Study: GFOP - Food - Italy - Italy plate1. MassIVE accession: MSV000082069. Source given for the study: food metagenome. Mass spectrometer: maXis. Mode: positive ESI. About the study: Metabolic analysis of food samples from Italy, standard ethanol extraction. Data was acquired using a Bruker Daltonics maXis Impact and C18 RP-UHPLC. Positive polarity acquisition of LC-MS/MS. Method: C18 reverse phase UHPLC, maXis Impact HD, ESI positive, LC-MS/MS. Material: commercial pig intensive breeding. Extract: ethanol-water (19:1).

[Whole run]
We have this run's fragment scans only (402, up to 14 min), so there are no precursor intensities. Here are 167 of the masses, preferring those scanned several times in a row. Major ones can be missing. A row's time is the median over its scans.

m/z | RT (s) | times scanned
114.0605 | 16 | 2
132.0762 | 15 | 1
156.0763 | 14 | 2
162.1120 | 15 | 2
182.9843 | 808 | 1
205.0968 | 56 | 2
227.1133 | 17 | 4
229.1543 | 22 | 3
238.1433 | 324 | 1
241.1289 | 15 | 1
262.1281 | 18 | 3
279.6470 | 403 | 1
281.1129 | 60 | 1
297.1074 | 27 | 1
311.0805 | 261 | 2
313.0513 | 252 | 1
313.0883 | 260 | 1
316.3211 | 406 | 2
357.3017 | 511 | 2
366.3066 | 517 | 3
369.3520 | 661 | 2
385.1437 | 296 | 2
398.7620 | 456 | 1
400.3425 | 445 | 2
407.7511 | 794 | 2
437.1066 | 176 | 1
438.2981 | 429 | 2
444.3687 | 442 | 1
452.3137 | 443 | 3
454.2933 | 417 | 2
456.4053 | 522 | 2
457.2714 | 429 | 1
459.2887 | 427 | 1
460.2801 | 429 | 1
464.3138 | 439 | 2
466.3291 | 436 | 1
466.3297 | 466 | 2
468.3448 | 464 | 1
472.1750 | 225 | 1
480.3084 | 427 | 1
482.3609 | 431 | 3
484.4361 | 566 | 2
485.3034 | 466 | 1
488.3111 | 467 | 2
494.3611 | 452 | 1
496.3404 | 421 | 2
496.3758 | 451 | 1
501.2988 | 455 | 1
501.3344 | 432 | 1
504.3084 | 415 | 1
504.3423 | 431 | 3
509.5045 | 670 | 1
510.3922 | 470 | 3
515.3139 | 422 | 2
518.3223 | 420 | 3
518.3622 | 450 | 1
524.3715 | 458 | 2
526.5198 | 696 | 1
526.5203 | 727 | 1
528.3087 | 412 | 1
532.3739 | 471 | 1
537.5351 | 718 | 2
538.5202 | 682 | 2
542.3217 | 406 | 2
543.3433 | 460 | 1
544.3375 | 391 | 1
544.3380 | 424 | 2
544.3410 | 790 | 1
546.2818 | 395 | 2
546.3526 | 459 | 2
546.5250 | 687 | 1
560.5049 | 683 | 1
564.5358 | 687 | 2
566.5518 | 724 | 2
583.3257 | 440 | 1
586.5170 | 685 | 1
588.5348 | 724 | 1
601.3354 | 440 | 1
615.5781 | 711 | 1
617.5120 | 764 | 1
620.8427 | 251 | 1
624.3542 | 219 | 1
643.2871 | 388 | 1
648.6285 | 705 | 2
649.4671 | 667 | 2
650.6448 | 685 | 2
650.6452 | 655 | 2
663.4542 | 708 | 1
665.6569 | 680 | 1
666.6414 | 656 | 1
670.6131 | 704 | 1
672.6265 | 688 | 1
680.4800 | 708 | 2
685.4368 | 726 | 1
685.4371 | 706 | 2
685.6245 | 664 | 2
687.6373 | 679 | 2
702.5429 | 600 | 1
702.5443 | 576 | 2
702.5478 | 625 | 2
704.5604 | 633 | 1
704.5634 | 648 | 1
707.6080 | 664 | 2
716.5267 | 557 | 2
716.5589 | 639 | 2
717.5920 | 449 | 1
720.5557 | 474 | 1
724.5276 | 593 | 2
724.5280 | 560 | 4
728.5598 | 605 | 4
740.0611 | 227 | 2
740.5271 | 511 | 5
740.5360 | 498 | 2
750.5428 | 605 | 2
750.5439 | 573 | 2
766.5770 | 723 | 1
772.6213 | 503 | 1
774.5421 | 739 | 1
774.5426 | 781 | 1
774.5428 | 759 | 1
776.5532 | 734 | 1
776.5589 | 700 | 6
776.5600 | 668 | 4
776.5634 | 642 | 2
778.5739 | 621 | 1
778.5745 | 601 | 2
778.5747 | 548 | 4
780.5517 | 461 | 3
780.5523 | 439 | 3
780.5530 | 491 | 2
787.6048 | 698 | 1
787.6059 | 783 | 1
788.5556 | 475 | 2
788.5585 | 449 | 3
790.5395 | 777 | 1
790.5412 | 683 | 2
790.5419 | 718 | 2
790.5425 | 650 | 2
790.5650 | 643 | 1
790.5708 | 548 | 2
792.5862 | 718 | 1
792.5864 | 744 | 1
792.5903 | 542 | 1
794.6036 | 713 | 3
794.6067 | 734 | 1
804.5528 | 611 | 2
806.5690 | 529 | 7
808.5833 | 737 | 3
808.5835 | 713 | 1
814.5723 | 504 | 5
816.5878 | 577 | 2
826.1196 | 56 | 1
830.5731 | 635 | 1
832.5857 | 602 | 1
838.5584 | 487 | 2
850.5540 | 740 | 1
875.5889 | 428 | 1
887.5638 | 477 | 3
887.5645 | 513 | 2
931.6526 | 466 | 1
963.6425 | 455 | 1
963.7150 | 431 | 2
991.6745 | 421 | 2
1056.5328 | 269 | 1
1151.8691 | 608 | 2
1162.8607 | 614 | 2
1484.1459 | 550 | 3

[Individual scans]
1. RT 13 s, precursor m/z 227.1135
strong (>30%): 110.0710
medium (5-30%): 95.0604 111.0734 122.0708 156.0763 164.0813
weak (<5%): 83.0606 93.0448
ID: Neutral formula C9H14N4O3 ([M+H]+); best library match Carnosine, SMILES NCCC(O)=NC(Cc1cnc[nH]1)C(=O)O. Belongs to Peptidomimetics.
Assigned peaks: 83.0606: C4H7N2+ | 93.0448: C5H5N2+ | 95.0604: C5H7N2+ | 110.0710: C5H8N3+ histidine immonium | 122.0708: C6H8N3+ | 156.0763: C6H10N3O2+ loss of C3H5NO | 164.0813: C8H10N3O+ loss of CH5NO2

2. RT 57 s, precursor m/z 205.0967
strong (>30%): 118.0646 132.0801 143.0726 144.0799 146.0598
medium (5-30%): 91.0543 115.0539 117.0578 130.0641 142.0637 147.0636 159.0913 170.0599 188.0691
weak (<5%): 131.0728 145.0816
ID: [M+H]+ of Tryptophan (C11H12N2O2); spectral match. NC(Cc1c[nH]c2ccccc12)C(=O)O. Belongs to Indoles and derivatives.
Assigned peaks: 91.0543: C7H7+ | 115.0539: C9H7+ loss of C2H6N2O2 | 117.0578: C8H7N+• | 118.0646: C8H8N+ loss of C3H5NO2 | 130.0641: C9H8N+ indolylmethyl (quinolinium) | 132.0801: C9H10N+ loss of C2H3NO2 | 143.0726: C10H9N+• | 144.0799: C10H10N+ loss of CH3NO2 | 146.0598: C9H8NO+ loss of C2H5NO | 159.0913: C10H11N2+ tryptophan immonium | 170.0599: C11H8NO+ loss of H2O + NH3 | 188.0691: C11H10NO2+ loss of NH3

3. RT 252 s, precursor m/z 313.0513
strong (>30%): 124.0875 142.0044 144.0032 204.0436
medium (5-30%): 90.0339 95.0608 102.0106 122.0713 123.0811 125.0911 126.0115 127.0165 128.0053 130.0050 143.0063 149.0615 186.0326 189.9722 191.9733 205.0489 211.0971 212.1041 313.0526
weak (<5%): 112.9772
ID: Tentatively Cc1cc(C)nc(NS(=O)(=O)c2ccc(N)c(Cl)c2)n1 (C12H13ClN4O2S, [M+H]+). (p = 0.65). Likely class: Benzene and substituted derivatives.
Assigned peaks: 90.0339: C6H4N+ | 95.0608: C5H7N2+ | 102.0106: C4H5ClN+ | 122.0713: C6H8N3+ | 123.0811: C8H11O+ | 124.0875: C6H10N3+ | 126.0115: C4H4N3S+ | 130.0050: C5H5ClNO+ | 142.0044: C6H5ClNO+ | 189.9722: C6H5ClNO2S+ | 204.0436: C11H9ClN2+• | 211.0971: C12H11N4+ | 313.0526: C12H14ClN4O2S+ precursor
Ranked candidates for C12H13ClN4O2S [M+H]+: Cc1cc(C)nc(NS(=O)(=O)c2ccc(N)c(Cl)c2)n1 (0.65) | Cc1cc(C)nc(NS(=O)(=O)c2ccc(N)cc2Cl)n1 (0.05) | not listed (0.30)

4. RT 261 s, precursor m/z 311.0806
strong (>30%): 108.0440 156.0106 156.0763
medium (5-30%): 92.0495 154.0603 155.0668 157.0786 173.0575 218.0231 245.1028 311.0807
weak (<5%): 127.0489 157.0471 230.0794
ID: Likely Sulfadimethoxine, COc1cc(NS(=O)(=O)c2ccc(N)cc2)nc(OC)n1 (C12H14N4O4S, [M+H]+). (p = 0.79). Likely class: Benzene and substituted derivatives.
Assigned peaks: 92.0495: C6H6N+ | 108.0440: C6H6NO+ | 127.0489: C5H7N2O2+ | 154.0603: C6H8N3O2+ | 156.0106: C6H6NO2S+ | 156.0763: C6H10N3O2+ | 218.0231: C6H8N3O4S+ loss of C6H7N | 245.1028: C12H13N4O2+ loss of H2O2S | 311.0807: C12H15N4O4S+ precursor
Ranked candidates for C12H14N4O4S [M+H]+: Sulfadimethoxine, COc1cc(NS(=O)(=O)c2ccc(N)cc2)nc(OC)n1 (0.79) | sulphamoprine, COc1cc(OC)nc(NS(=O)(=O)c2ccc(N)cc2)n1 (0.09) | Sulfadoxine, COc1ncnc(NS(=O)(=O)c2ccc(N)cc2)c1OC (0.05) | not listed (0.07)

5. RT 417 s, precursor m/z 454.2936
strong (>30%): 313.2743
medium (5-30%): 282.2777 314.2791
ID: Fragments are those of a lysophosphatidylethanolamine. Mass fits LPE 16:0, C21H44NO7P, as [M+H]+. The spectrum gives chain length, not branching or attachment site.
Assigned peaks: 282.2777: C18H36NO+ | 313.2743: C19H37O3+

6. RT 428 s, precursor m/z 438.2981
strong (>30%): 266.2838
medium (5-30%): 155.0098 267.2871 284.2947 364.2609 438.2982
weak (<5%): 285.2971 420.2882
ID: LPE O-16:1, C21H44NO6P, [M+H]+ (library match).
Assigned peaks: 155.0098: C3H8O5P+ | 266.2838: C18H36N+ | 284.2947: C18H38NO+ | 364.2609: C18H39NO4P+ loss of C3H6O2 | 420.2882: C21H43NO5P+ loss of H2O | 438.2982: C21H45NO6P+ precursor

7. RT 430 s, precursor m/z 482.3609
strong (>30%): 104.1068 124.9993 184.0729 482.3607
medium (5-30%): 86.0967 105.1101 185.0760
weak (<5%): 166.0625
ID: Lipid LPC O-16:0 (C24H52NO6P, [M+H]+), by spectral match. Class: ether lysophosphatidylcholine.
Assigned peaks: 86.0967: C5H12N+ | 104.1068: C5H14NO+ | 124.9993: C2H6O4P+ | 166.0625: C5H13NO3P+ | 482.3607: C24H53NO6P+ precursor

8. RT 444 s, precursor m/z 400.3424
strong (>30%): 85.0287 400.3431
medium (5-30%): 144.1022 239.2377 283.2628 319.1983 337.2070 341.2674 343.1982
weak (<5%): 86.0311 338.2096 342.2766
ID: CAR 16:0, C23H45NO4, [M+H]+; acylcarnitine by its class-specific fragments.
Assigned peaks: 85.0287: C4H5O2+ | 144.1022: C7H14NO2+ | 239.2377: C16H31O+ | 283.2628: C18H35O2+ | 341.2674: C20H37O4+ loss of C3H9N | 400.3431: C23H46NO4+ precursor

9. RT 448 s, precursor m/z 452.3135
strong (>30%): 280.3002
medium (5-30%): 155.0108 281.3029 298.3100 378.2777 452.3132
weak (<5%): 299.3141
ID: A weak lead: LPE O-17:1, C22H46NO6P, [M+H]+. (p = 0.64).
Assigned peaks: 155.0108: C3H8O5P+ | 280.3002: C19H38N+ | 298.3100: C19H40NO+ | 378.2777: C19H41NO4P+ loss of C3H6O2 | 452.3132: C22H47NO6P+ precursor

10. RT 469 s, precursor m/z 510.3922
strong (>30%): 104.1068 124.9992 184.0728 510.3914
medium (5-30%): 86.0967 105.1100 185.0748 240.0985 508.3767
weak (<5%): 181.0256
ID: LPC O-18:0, C26H56NO6P, [M+H]+ (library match). Belongs to ether lysophosphatidylcholine.
Assigned peaks: 86.0967: C5H12N+ | 104.1068: C5H14NO+ | 124.9992: C2H6O4P+ | 510.3914: C26H57NO6P+ precursor

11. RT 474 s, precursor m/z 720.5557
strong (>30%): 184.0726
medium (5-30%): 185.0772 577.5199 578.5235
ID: Fragments are those of a phosphatidylcholine. Mass fits PC 31:0, C39H78NO8P, as [M+H]+. Only the total of carbons and double bonds is known.
Assigned peaks: 577.5199: C37H69O4+ | 578.5235: C33H73NO4P+

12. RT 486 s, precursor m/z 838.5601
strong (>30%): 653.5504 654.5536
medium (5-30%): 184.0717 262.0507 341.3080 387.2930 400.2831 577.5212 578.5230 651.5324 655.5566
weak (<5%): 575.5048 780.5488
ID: PS 40:5, C46H80NO10P, [M+H]+; phosphatidylserine by its class-specific fragments.
Assigned peaks: 575.5048: C37H67O4+ | 578.5230: C33H73NO4P+ | 780.5488: C44H79NO8P+ loss of C2H2O2

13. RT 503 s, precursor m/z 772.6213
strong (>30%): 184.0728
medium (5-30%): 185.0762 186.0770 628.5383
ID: ether phosphatidylcholine; PC O-36:2; C44H86NO7P; [M+H]+.
Assigned peaks: 628.5383: C37H75NO4P+

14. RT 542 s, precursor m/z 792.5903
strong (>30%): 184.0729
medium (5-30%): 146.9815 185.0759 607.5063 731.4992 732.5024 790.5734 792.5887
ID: Probably PC O-38:6, C46H82NO7P, as [M+H]+. (p = 0.88)

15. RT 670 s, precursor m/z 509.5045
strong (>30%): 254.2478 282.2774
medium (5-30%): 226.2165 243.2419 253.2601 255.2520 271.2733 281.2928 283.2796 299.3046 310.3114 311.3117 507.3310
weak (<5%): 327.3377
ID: Tentatively N-[2-(tetradecanoylamino)ethyl]hexadecanamide, CCCCCCCCCCCCCCCC(=O)NCCNC(=O)CCCCCCCCCCCCC or a related isomer (C32H64N2O2, [M+H]+). (p = 0.50). Likely class: Fatty Acyls.
Assigned peaks: 226.2165: C14H28NO+ | 243.2419: C14H31N2O+ | 254.2478: C16H32NO+ | 271.2733: C16H35N2O+ | 281.2928: C18H37N2+ | 282.2774: C18H36NO+ | 299.3046: C18H39N2O+ | 310.3114: C20H40NO+ | 327.3377: C20H43N2O+

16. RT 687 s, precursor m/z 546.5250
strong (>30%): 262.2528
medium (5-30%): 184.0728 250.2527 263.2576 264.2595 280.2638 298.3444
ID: A weak lead: Cer 36:2;O2, C36H69NO3, [M+H-H2O]+. (p = 0.61).
Assigned peaks: 250.2527: C17H32N+ | 262.2528: C18H32N+ | 280.2638: C18H34NO+ | 298.3444: C20H44N+

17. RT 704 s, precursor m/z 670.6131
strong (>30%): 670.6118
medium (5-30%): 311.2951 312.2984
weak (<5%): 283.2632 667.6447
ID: A weak lead: Cer 42:2;O2, C42H81NO3, [M+Na]+. This ion alone may not settle the call. (p = 0.57).
Assigned peaks: 283.2632: C18H35O2+ | 311.2951: C20H39O2+ | 670.6118: C42H81NNaO3+ precursor

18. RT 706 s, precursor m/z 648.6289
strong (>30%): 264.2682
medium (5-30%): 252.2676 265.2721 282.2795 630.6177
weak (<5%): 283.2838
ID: Appears at about the same time as scan 17, and the two masses fit one molecule, C42H81NO3, as [M+Na]+ there and [M+H]+ here. Fragments are those of a ceramide. Mass fits Cer 18:1;O2/24:1, C42H81NO3, as [M+H]+.
Assigned peaks: 252.2676: C17H34N+ | 264.2682: C18H34N+ | 282.2795: C18H36NO+ | 630.6177: C42H80NO2+ loss of H2O

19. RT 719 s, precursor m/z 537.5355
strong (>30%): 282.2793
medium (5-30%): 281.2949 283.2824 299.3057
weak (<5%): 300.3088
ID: Tentatively N-[2-(hexadecanoylamino)ethyl]hexadecanamide, CCCCCCCCCCCCCCCC(=O)NCCNC(=O)CCCCCCCCCCCCCCC or a related isomer (C34H68N2O2, [M+H]+). (p = 0.68). Likely class: Fatty Acyls.
Assigned peaks: 281.2949: C18H37N2+ | 282.2793: C18H36NO+ | 299.3057: C18H39N2O+

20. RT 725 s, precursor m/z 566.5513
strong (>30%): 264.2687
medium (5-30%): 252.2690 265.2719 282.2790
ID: Lipid: Cer 18:1;O2/18:0 (C36H71NO3, [M+H]+).
Assigned peaks: 252.2690: C17H34N+ | 264.2687: C18H34N+ | 282.2790: C18H36NO+

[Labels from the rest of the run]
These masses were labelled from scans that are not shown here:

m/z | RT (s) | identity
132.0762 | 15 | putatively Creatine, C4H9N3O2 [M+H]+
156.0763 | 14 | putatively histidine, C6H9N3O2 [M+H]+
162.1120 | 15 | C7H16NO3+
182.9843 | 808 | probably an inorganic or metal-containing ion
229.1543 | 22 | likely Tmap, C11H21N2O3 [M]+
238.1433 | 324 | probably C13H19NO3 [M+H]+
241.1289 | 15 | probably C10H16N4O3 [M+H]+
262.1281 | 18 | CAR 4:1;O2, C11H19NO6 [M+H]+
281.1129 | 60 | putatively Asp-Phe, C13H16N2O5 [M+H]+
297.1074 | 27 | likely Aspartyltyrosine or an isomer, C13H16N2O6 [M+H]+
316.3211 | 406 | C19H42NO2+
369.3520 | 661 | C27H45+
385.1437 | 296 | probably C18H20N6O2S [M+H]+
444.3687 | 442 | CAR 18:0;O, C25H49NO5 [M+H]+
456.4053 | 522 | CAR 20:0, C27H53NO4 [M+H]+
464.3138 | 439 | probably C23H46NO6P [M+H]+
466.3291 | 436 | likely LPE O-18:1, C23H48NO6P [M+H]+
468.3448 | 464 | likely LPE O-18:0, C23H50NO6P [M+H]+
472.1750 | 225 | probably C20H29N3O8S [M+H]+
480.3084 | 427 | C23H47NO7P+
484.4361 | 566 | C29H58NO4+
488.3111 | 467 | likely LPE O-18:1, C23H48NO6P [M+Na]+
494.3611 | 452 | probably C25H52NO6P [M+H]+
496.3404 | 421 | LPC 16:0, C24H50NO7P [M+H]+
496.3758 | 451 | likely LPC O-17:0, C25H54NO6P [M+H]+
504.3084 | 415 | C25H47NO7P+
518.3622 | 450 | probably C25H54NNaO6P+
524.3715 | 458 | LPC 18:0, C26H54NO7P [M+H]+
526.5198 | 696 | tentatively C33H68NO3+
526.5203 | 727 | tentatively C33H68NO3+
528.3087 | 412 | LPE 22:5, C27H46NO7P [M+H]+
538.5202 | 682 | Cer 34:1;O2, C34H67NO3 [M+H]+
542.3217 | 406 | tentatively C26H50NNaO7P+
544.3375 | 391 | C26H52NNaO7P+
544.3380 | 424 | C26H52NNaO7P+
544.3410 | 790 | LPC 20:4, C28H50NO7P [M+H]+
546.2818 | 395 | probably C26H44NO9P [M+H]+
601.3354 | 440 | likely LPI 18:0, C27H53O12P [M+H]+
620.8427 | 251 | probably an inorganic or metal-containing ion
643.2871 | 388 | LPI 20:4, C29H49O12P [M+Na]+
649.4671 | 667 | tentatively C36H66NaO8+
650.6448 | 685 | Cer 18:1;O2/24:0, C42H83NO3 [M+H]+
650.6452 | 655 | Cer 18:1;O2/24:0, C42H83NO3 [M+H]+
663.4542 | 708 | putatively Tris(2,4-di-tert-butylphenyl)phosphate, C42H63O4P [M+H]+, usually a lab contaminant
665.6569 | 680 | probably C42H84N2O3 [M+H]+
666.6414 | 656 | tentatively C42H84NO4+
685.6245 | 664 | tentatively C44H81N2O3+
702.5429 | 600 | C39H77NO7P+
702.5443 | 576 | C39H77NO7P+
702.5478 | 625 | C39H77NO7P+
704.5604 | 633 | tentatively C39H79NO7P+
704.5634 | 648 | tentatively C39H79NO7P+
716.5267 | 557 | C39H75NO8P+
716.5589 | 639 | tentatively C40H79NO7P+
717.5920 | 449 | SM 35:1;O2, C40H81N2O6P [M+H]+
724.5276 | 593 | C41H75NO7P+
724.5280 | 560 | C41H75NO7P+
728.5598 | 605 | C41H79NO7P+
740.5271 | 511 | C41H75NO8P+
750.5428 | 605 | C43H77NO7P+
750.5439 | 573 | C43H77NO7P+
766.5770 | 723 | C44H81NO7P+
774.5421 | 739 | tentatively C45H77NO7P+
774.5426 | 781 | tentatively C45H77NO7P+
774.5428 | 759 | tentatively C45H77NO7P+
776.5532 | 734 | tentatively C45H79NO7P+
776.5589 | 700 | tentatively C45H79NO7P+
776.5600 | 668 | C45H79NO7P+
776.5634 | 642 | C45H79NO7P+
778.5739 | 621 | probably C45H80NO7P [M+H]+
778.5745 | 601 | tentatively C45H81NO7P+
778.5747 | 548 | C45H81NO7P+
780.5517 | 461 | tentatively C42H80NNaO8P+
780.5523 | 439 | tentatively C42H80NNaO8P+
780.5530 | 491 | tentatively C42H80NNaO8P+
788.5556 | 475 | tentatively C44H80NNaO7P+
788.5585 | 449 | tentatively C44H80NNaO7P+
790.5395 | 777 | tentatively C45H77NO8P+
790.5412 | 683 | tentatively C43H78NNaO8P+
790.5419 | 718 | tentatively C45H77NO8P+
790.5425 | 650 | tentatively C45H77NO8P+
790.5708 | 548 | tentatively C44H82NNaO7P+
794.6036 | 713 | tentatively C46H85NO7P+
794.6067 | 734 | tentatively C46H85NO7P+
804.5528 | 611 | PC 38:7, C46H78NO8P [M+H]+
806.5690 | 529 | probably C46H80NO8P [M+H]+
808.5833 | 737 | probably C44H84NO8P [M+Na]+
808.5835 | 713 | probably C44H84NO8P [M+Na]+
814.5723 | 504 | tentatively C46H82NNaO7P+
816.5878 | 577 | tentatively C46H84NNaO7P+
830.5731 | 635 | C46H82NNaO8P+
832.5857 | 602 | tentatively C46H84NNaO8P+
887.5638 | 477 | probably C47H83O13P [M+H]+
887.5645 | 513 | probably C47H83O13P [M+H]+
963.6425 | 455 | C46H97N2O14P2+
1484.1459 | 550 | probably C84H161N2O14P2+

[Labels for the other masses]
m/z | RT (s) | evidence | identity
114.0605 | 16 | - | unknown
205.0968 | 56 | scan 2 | putatively Tryptophan, C11H12N2O2 [M+H]+
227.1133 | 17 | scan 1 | putatively Carnosine, C9H14N4O3 [M+H]+
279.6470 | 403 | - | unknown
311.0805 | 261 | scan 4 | likely Sulfadimethoxine, C12H14N4O4S [M+H]+, often an added standard
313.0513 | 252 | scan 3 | tentatively Cc1cc(C)nc(NS(=O)(=O)c2ccc(N)c(Cl)c2)n1, C12H13ClN4O2S [M+H]+, often an added standard
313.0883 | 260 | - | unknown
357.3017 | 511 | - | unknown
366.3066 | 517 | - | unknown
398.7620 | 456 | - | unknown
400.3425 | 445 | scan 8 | CAR 16:0, C23H45NO4 [M+H]+
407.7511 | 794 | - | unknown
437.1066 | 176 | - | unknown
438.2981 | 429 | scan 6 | putatively LPE O-16:1, C21H44NO6P [M+H]+
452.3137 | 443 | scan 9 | tentatively LPE O-17:1, C22H46NO6P [M+H]+
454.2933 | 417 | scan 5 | LPE 16:0, C21H44NO7P [M+H]+
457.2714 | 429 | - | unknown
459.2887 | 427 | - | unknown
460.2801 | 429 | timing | probably [M+Na]+ of the molecule that gives 438.2981 (putatively LPE O-16:1)
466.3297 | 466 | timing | probably [M+H]+ of the molecule that gives 488.3111 (likely LPE O-18:1)
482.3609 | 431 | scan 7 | putatively LPC O-16:0, C24H52NO6P [M+H]+
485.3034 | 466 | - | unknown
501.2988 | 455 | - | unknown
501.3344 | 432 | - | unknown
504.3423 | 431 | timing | probably [M+Na]+ of the molecule that gives 482.3609 (putatively LPC O-16:0)
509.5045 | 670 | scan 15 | tentatively N-[2-(tetradecanoylamino)ethyl]hexadecanamide or an isomer, C32H64N2O2 [M+H]+, usually a lab contaminant
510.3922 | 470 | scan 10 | putatively LPC O-18:0, C26H56NO6P [M+H]+
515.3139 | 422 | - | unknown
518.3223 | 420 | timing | probably [M+Na]+ of the molecule that gives 496.3404 (LPC 16:0)
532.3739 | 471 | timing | probably [M+Na]+ of the molecule that gives 510.3922 (putatively LPC O-18:0)
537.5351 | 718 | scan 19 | tentatively N-[2-(hexadecanoylamino)ethyl]hexadecanamide or an isomer, C34H68N2O2 [M+H]+, usually a lab contaminant
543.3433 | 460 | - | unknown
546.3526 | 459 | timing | probably [M+Na]+ of the molecule that gives 524.3715 (LPC 18:0)
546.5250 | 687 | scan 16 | tentatively Cer 36:2;O2, C36H69NO3 [M+H-H2O]+
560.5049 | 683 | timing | probably [M+Na]+ of the molecule that gives 538.5202 (Cer 34:1;O2)
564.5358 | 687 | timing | probably [M+H]+ of the molecule that gives 546.5250 (tentatively Cer 36:2;O2)
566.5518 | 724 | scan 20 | Cer 18:1;O2/18:0, C36H71NO3 [M+H]+
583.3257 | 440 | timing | probably [M+H-H2O]+ of the molecule that gives 601.3354 (likely LPI 18:0)
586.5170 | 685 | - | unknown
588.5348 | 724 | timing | probably [M+Na]+ of the molecule that gives 566.5518 (Cer 18:1;O2/18:0)
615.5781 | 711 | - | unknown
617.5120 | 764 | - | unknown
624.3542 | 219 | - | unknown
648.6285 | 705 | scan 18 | Cer 18:1;O2/24:1, C42H81NO3 [M+H]+
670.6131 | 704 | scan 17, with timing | probably [M+Na]+ of the molecule that gives 648.6285 (Cer 18:1;O2/24:1)
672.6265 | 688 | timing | probably [M+Na]+ of the molecule that gives 650.6448 (Cer 18:1;O2/24:0)
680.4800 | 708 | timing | probably [M+NH4]+ of the molecule that gives 663.4542 (putatively Tris(2,4-di-tert-butylphenyl)phosphate), usually a lab contaminant
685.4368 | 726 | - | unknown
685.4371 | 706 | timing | probably [M+Na]+ of the molecule that gives 663.4542 (putatively Tris(2,4-di-tert-butylphenyl)phosphate), usually a lab contaminant
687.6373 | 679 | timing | probably [M+Na]+ of the molecule that gives 665.6569 (C42H84N2O3)
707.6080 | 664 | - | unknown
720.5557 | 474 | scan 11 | PC 31:0, C39H78NO8P [M+H]+
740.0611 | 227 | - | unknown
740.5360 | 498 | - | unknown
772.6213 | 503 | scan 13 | PC O-36:2, C44H86NO7P [M+H]+
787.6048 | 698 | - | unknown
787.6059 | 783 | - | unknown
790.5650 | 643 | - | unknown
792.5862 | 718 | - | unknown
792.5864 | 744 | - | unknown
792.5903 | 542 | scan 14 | likely PC O-38:6, C46H82NO7P [M+H]+
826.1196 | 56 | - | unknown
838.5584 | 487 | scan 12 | PS 40:5, C46H80NO10P [M+H]+
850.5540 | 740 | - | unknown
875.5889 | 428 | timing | probably [2M+H]+ of the molecule that gives 438.2981 (putatively LPE O-16:1)
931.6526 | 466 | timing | probably [2M+H]+ of the molecule that gives 488.3111 (likely LPE O-18:1)
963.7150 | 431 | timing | probably [2M+H]+ of the molecule that gives 482.3609 (putatively LPC O-16:0)
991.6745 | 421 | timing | probably [2M+H]+ of the molecule that gives 496.3404 (LPC 16:0)
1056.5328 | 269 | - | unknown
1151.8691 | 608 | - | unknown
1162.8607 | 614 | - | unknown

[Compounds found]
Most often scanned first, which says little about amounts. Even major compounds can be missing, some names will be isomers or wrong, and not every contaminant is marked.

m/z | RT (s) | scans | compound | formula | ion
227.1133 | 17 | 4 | putatively Carnosine | C9H14N4O3 | [M+H]+
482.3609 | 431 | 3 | putatively LPC O-16:0 | C24H52NO6P | [M+H]+
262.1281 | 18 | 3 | CAR 4:1;O2 | C11H19NO6 | [M+H]+
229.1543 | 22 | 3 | likely Tmap | C11H21N2O3 | [M]+
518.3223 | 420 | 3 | LPC 16:0 | C24H50NO7P | probably [M+Na]+
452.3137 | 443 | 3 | tentatively LPE O-17:1 | C22H46NO6P | [M+H]+
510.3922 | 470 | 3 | putatively LPC O-18:0 | C26H56NO6P | [M+H]+
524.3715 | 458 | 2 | LPC 18:0 | C26H54NO7P | [M+H]+
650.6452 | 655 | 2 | Cer 18:1;O2/24:0 | C42H83NO3 | [M+H]+
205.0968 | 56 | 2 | putatively Tryptophan | C11H12N2O2 | [M+H]+
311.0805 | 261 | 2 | likely Sulfadimethoxine, often an added standard | C12H14N4O4S | [M+H]+
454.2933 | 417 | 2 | LPE 16:0 | C21H44NO7P | [M+H]+
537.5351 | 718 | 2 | tentatively N-[2-(hexadecanoylamino)ethyl]hexadecanamide or an isomer, usually a lab contaminant | C34H68N2O2 | [M+H]+
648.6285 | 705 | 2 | Cer 18:1;O2/24:1 | C42H81NO3 | [M+H]+
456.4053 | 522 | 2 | CAR 20:0 | C27H53NO4 | [M+H]+
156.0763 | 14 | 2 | putatively histidine | C6H9N3O2 | [M+H]+
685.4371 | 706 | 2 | putatively Tris(2,4-di-tert-butylphenyl)phosphate, usually a lab contaminant | C42H63O4P | probably [M+Na]+
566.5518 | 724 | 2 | Cer 18:1;O2/18:0 | C36H71NO3 | [M+H]+
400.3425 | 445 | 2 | CAR 16:0 | C23H45NO4 | [M+H]+
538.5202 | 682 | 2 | Cer 34:1;O2 | C34H67NO3 | [M+H]+
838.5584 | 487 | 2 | PS 40:5 | C46H80NO10P | [M+H]+
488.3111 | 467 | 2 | likely LPE O-18:1 | C23H48NO6P | [M+Na]+
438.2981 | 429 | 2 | putatively LPE O-16:1 | C21H44NO6P | [M+H]+
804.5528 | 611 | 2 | PC 38:7 | C46H78NO8P | [M+H]+
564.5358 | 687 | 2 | tentatively Cer 36:2;O2 | C36H69NO3 | probably [M+H]+
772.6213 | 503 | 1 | PC O-36:2 | C44H86NO7P | [M+H]+
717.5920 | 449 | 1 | SM 35:1;O2 | C40H81N2O6P | [M+H]+
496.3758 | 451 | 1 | likely LPC O-17:0 | C25H54NO6P | [M+H]+
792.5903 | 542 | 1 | likely PC O-38:6 | C46H82NO7P | [M+H]+
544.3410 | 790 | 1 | LPC 20:4 | C28H50NO7P | [M+H]+
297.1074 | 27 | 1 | likely Aspartyltyrosine or an isomer | C13H16N2O6 | [M+H]+
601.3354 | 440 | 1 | likely LPI 18:0 | C27H53O12P | [M+H]+
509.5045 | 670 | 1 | tentatively N-[2-(tetradecanoylamino)ethyl]hexadecanamide or an isomer, usually a lab contaminant | C32H64N2O2 | [M+H]+
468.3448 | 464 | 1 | likely LPE O-18:0 | C23H50NO6P | [M+H]+
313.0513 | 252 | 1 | tentatively Cc1cc(C)nc(NS(=O)(=O)c2ccc(N)c(Cl)c2)n1, often an added standard | C12H13ClN4O2S | [M+H]+
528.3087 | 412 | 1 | LPE 22:5 | C27H46NO7P | [M+H]+
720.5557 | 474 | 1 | PC 31:0 | C39H78NO8P | [M+H]+
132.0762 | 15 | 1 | putatively Creatine | C4H9N3O2 | [M+H]+
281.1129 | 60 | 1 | putatively Asp-Phe | C13H16N2O5 | [M+H]+
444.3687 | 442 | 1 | CAR 18:0;O | C25H49NO5 | [M+H]+
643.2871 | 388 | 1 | LPI 20:4 | C29H49O12P | [M+Na]+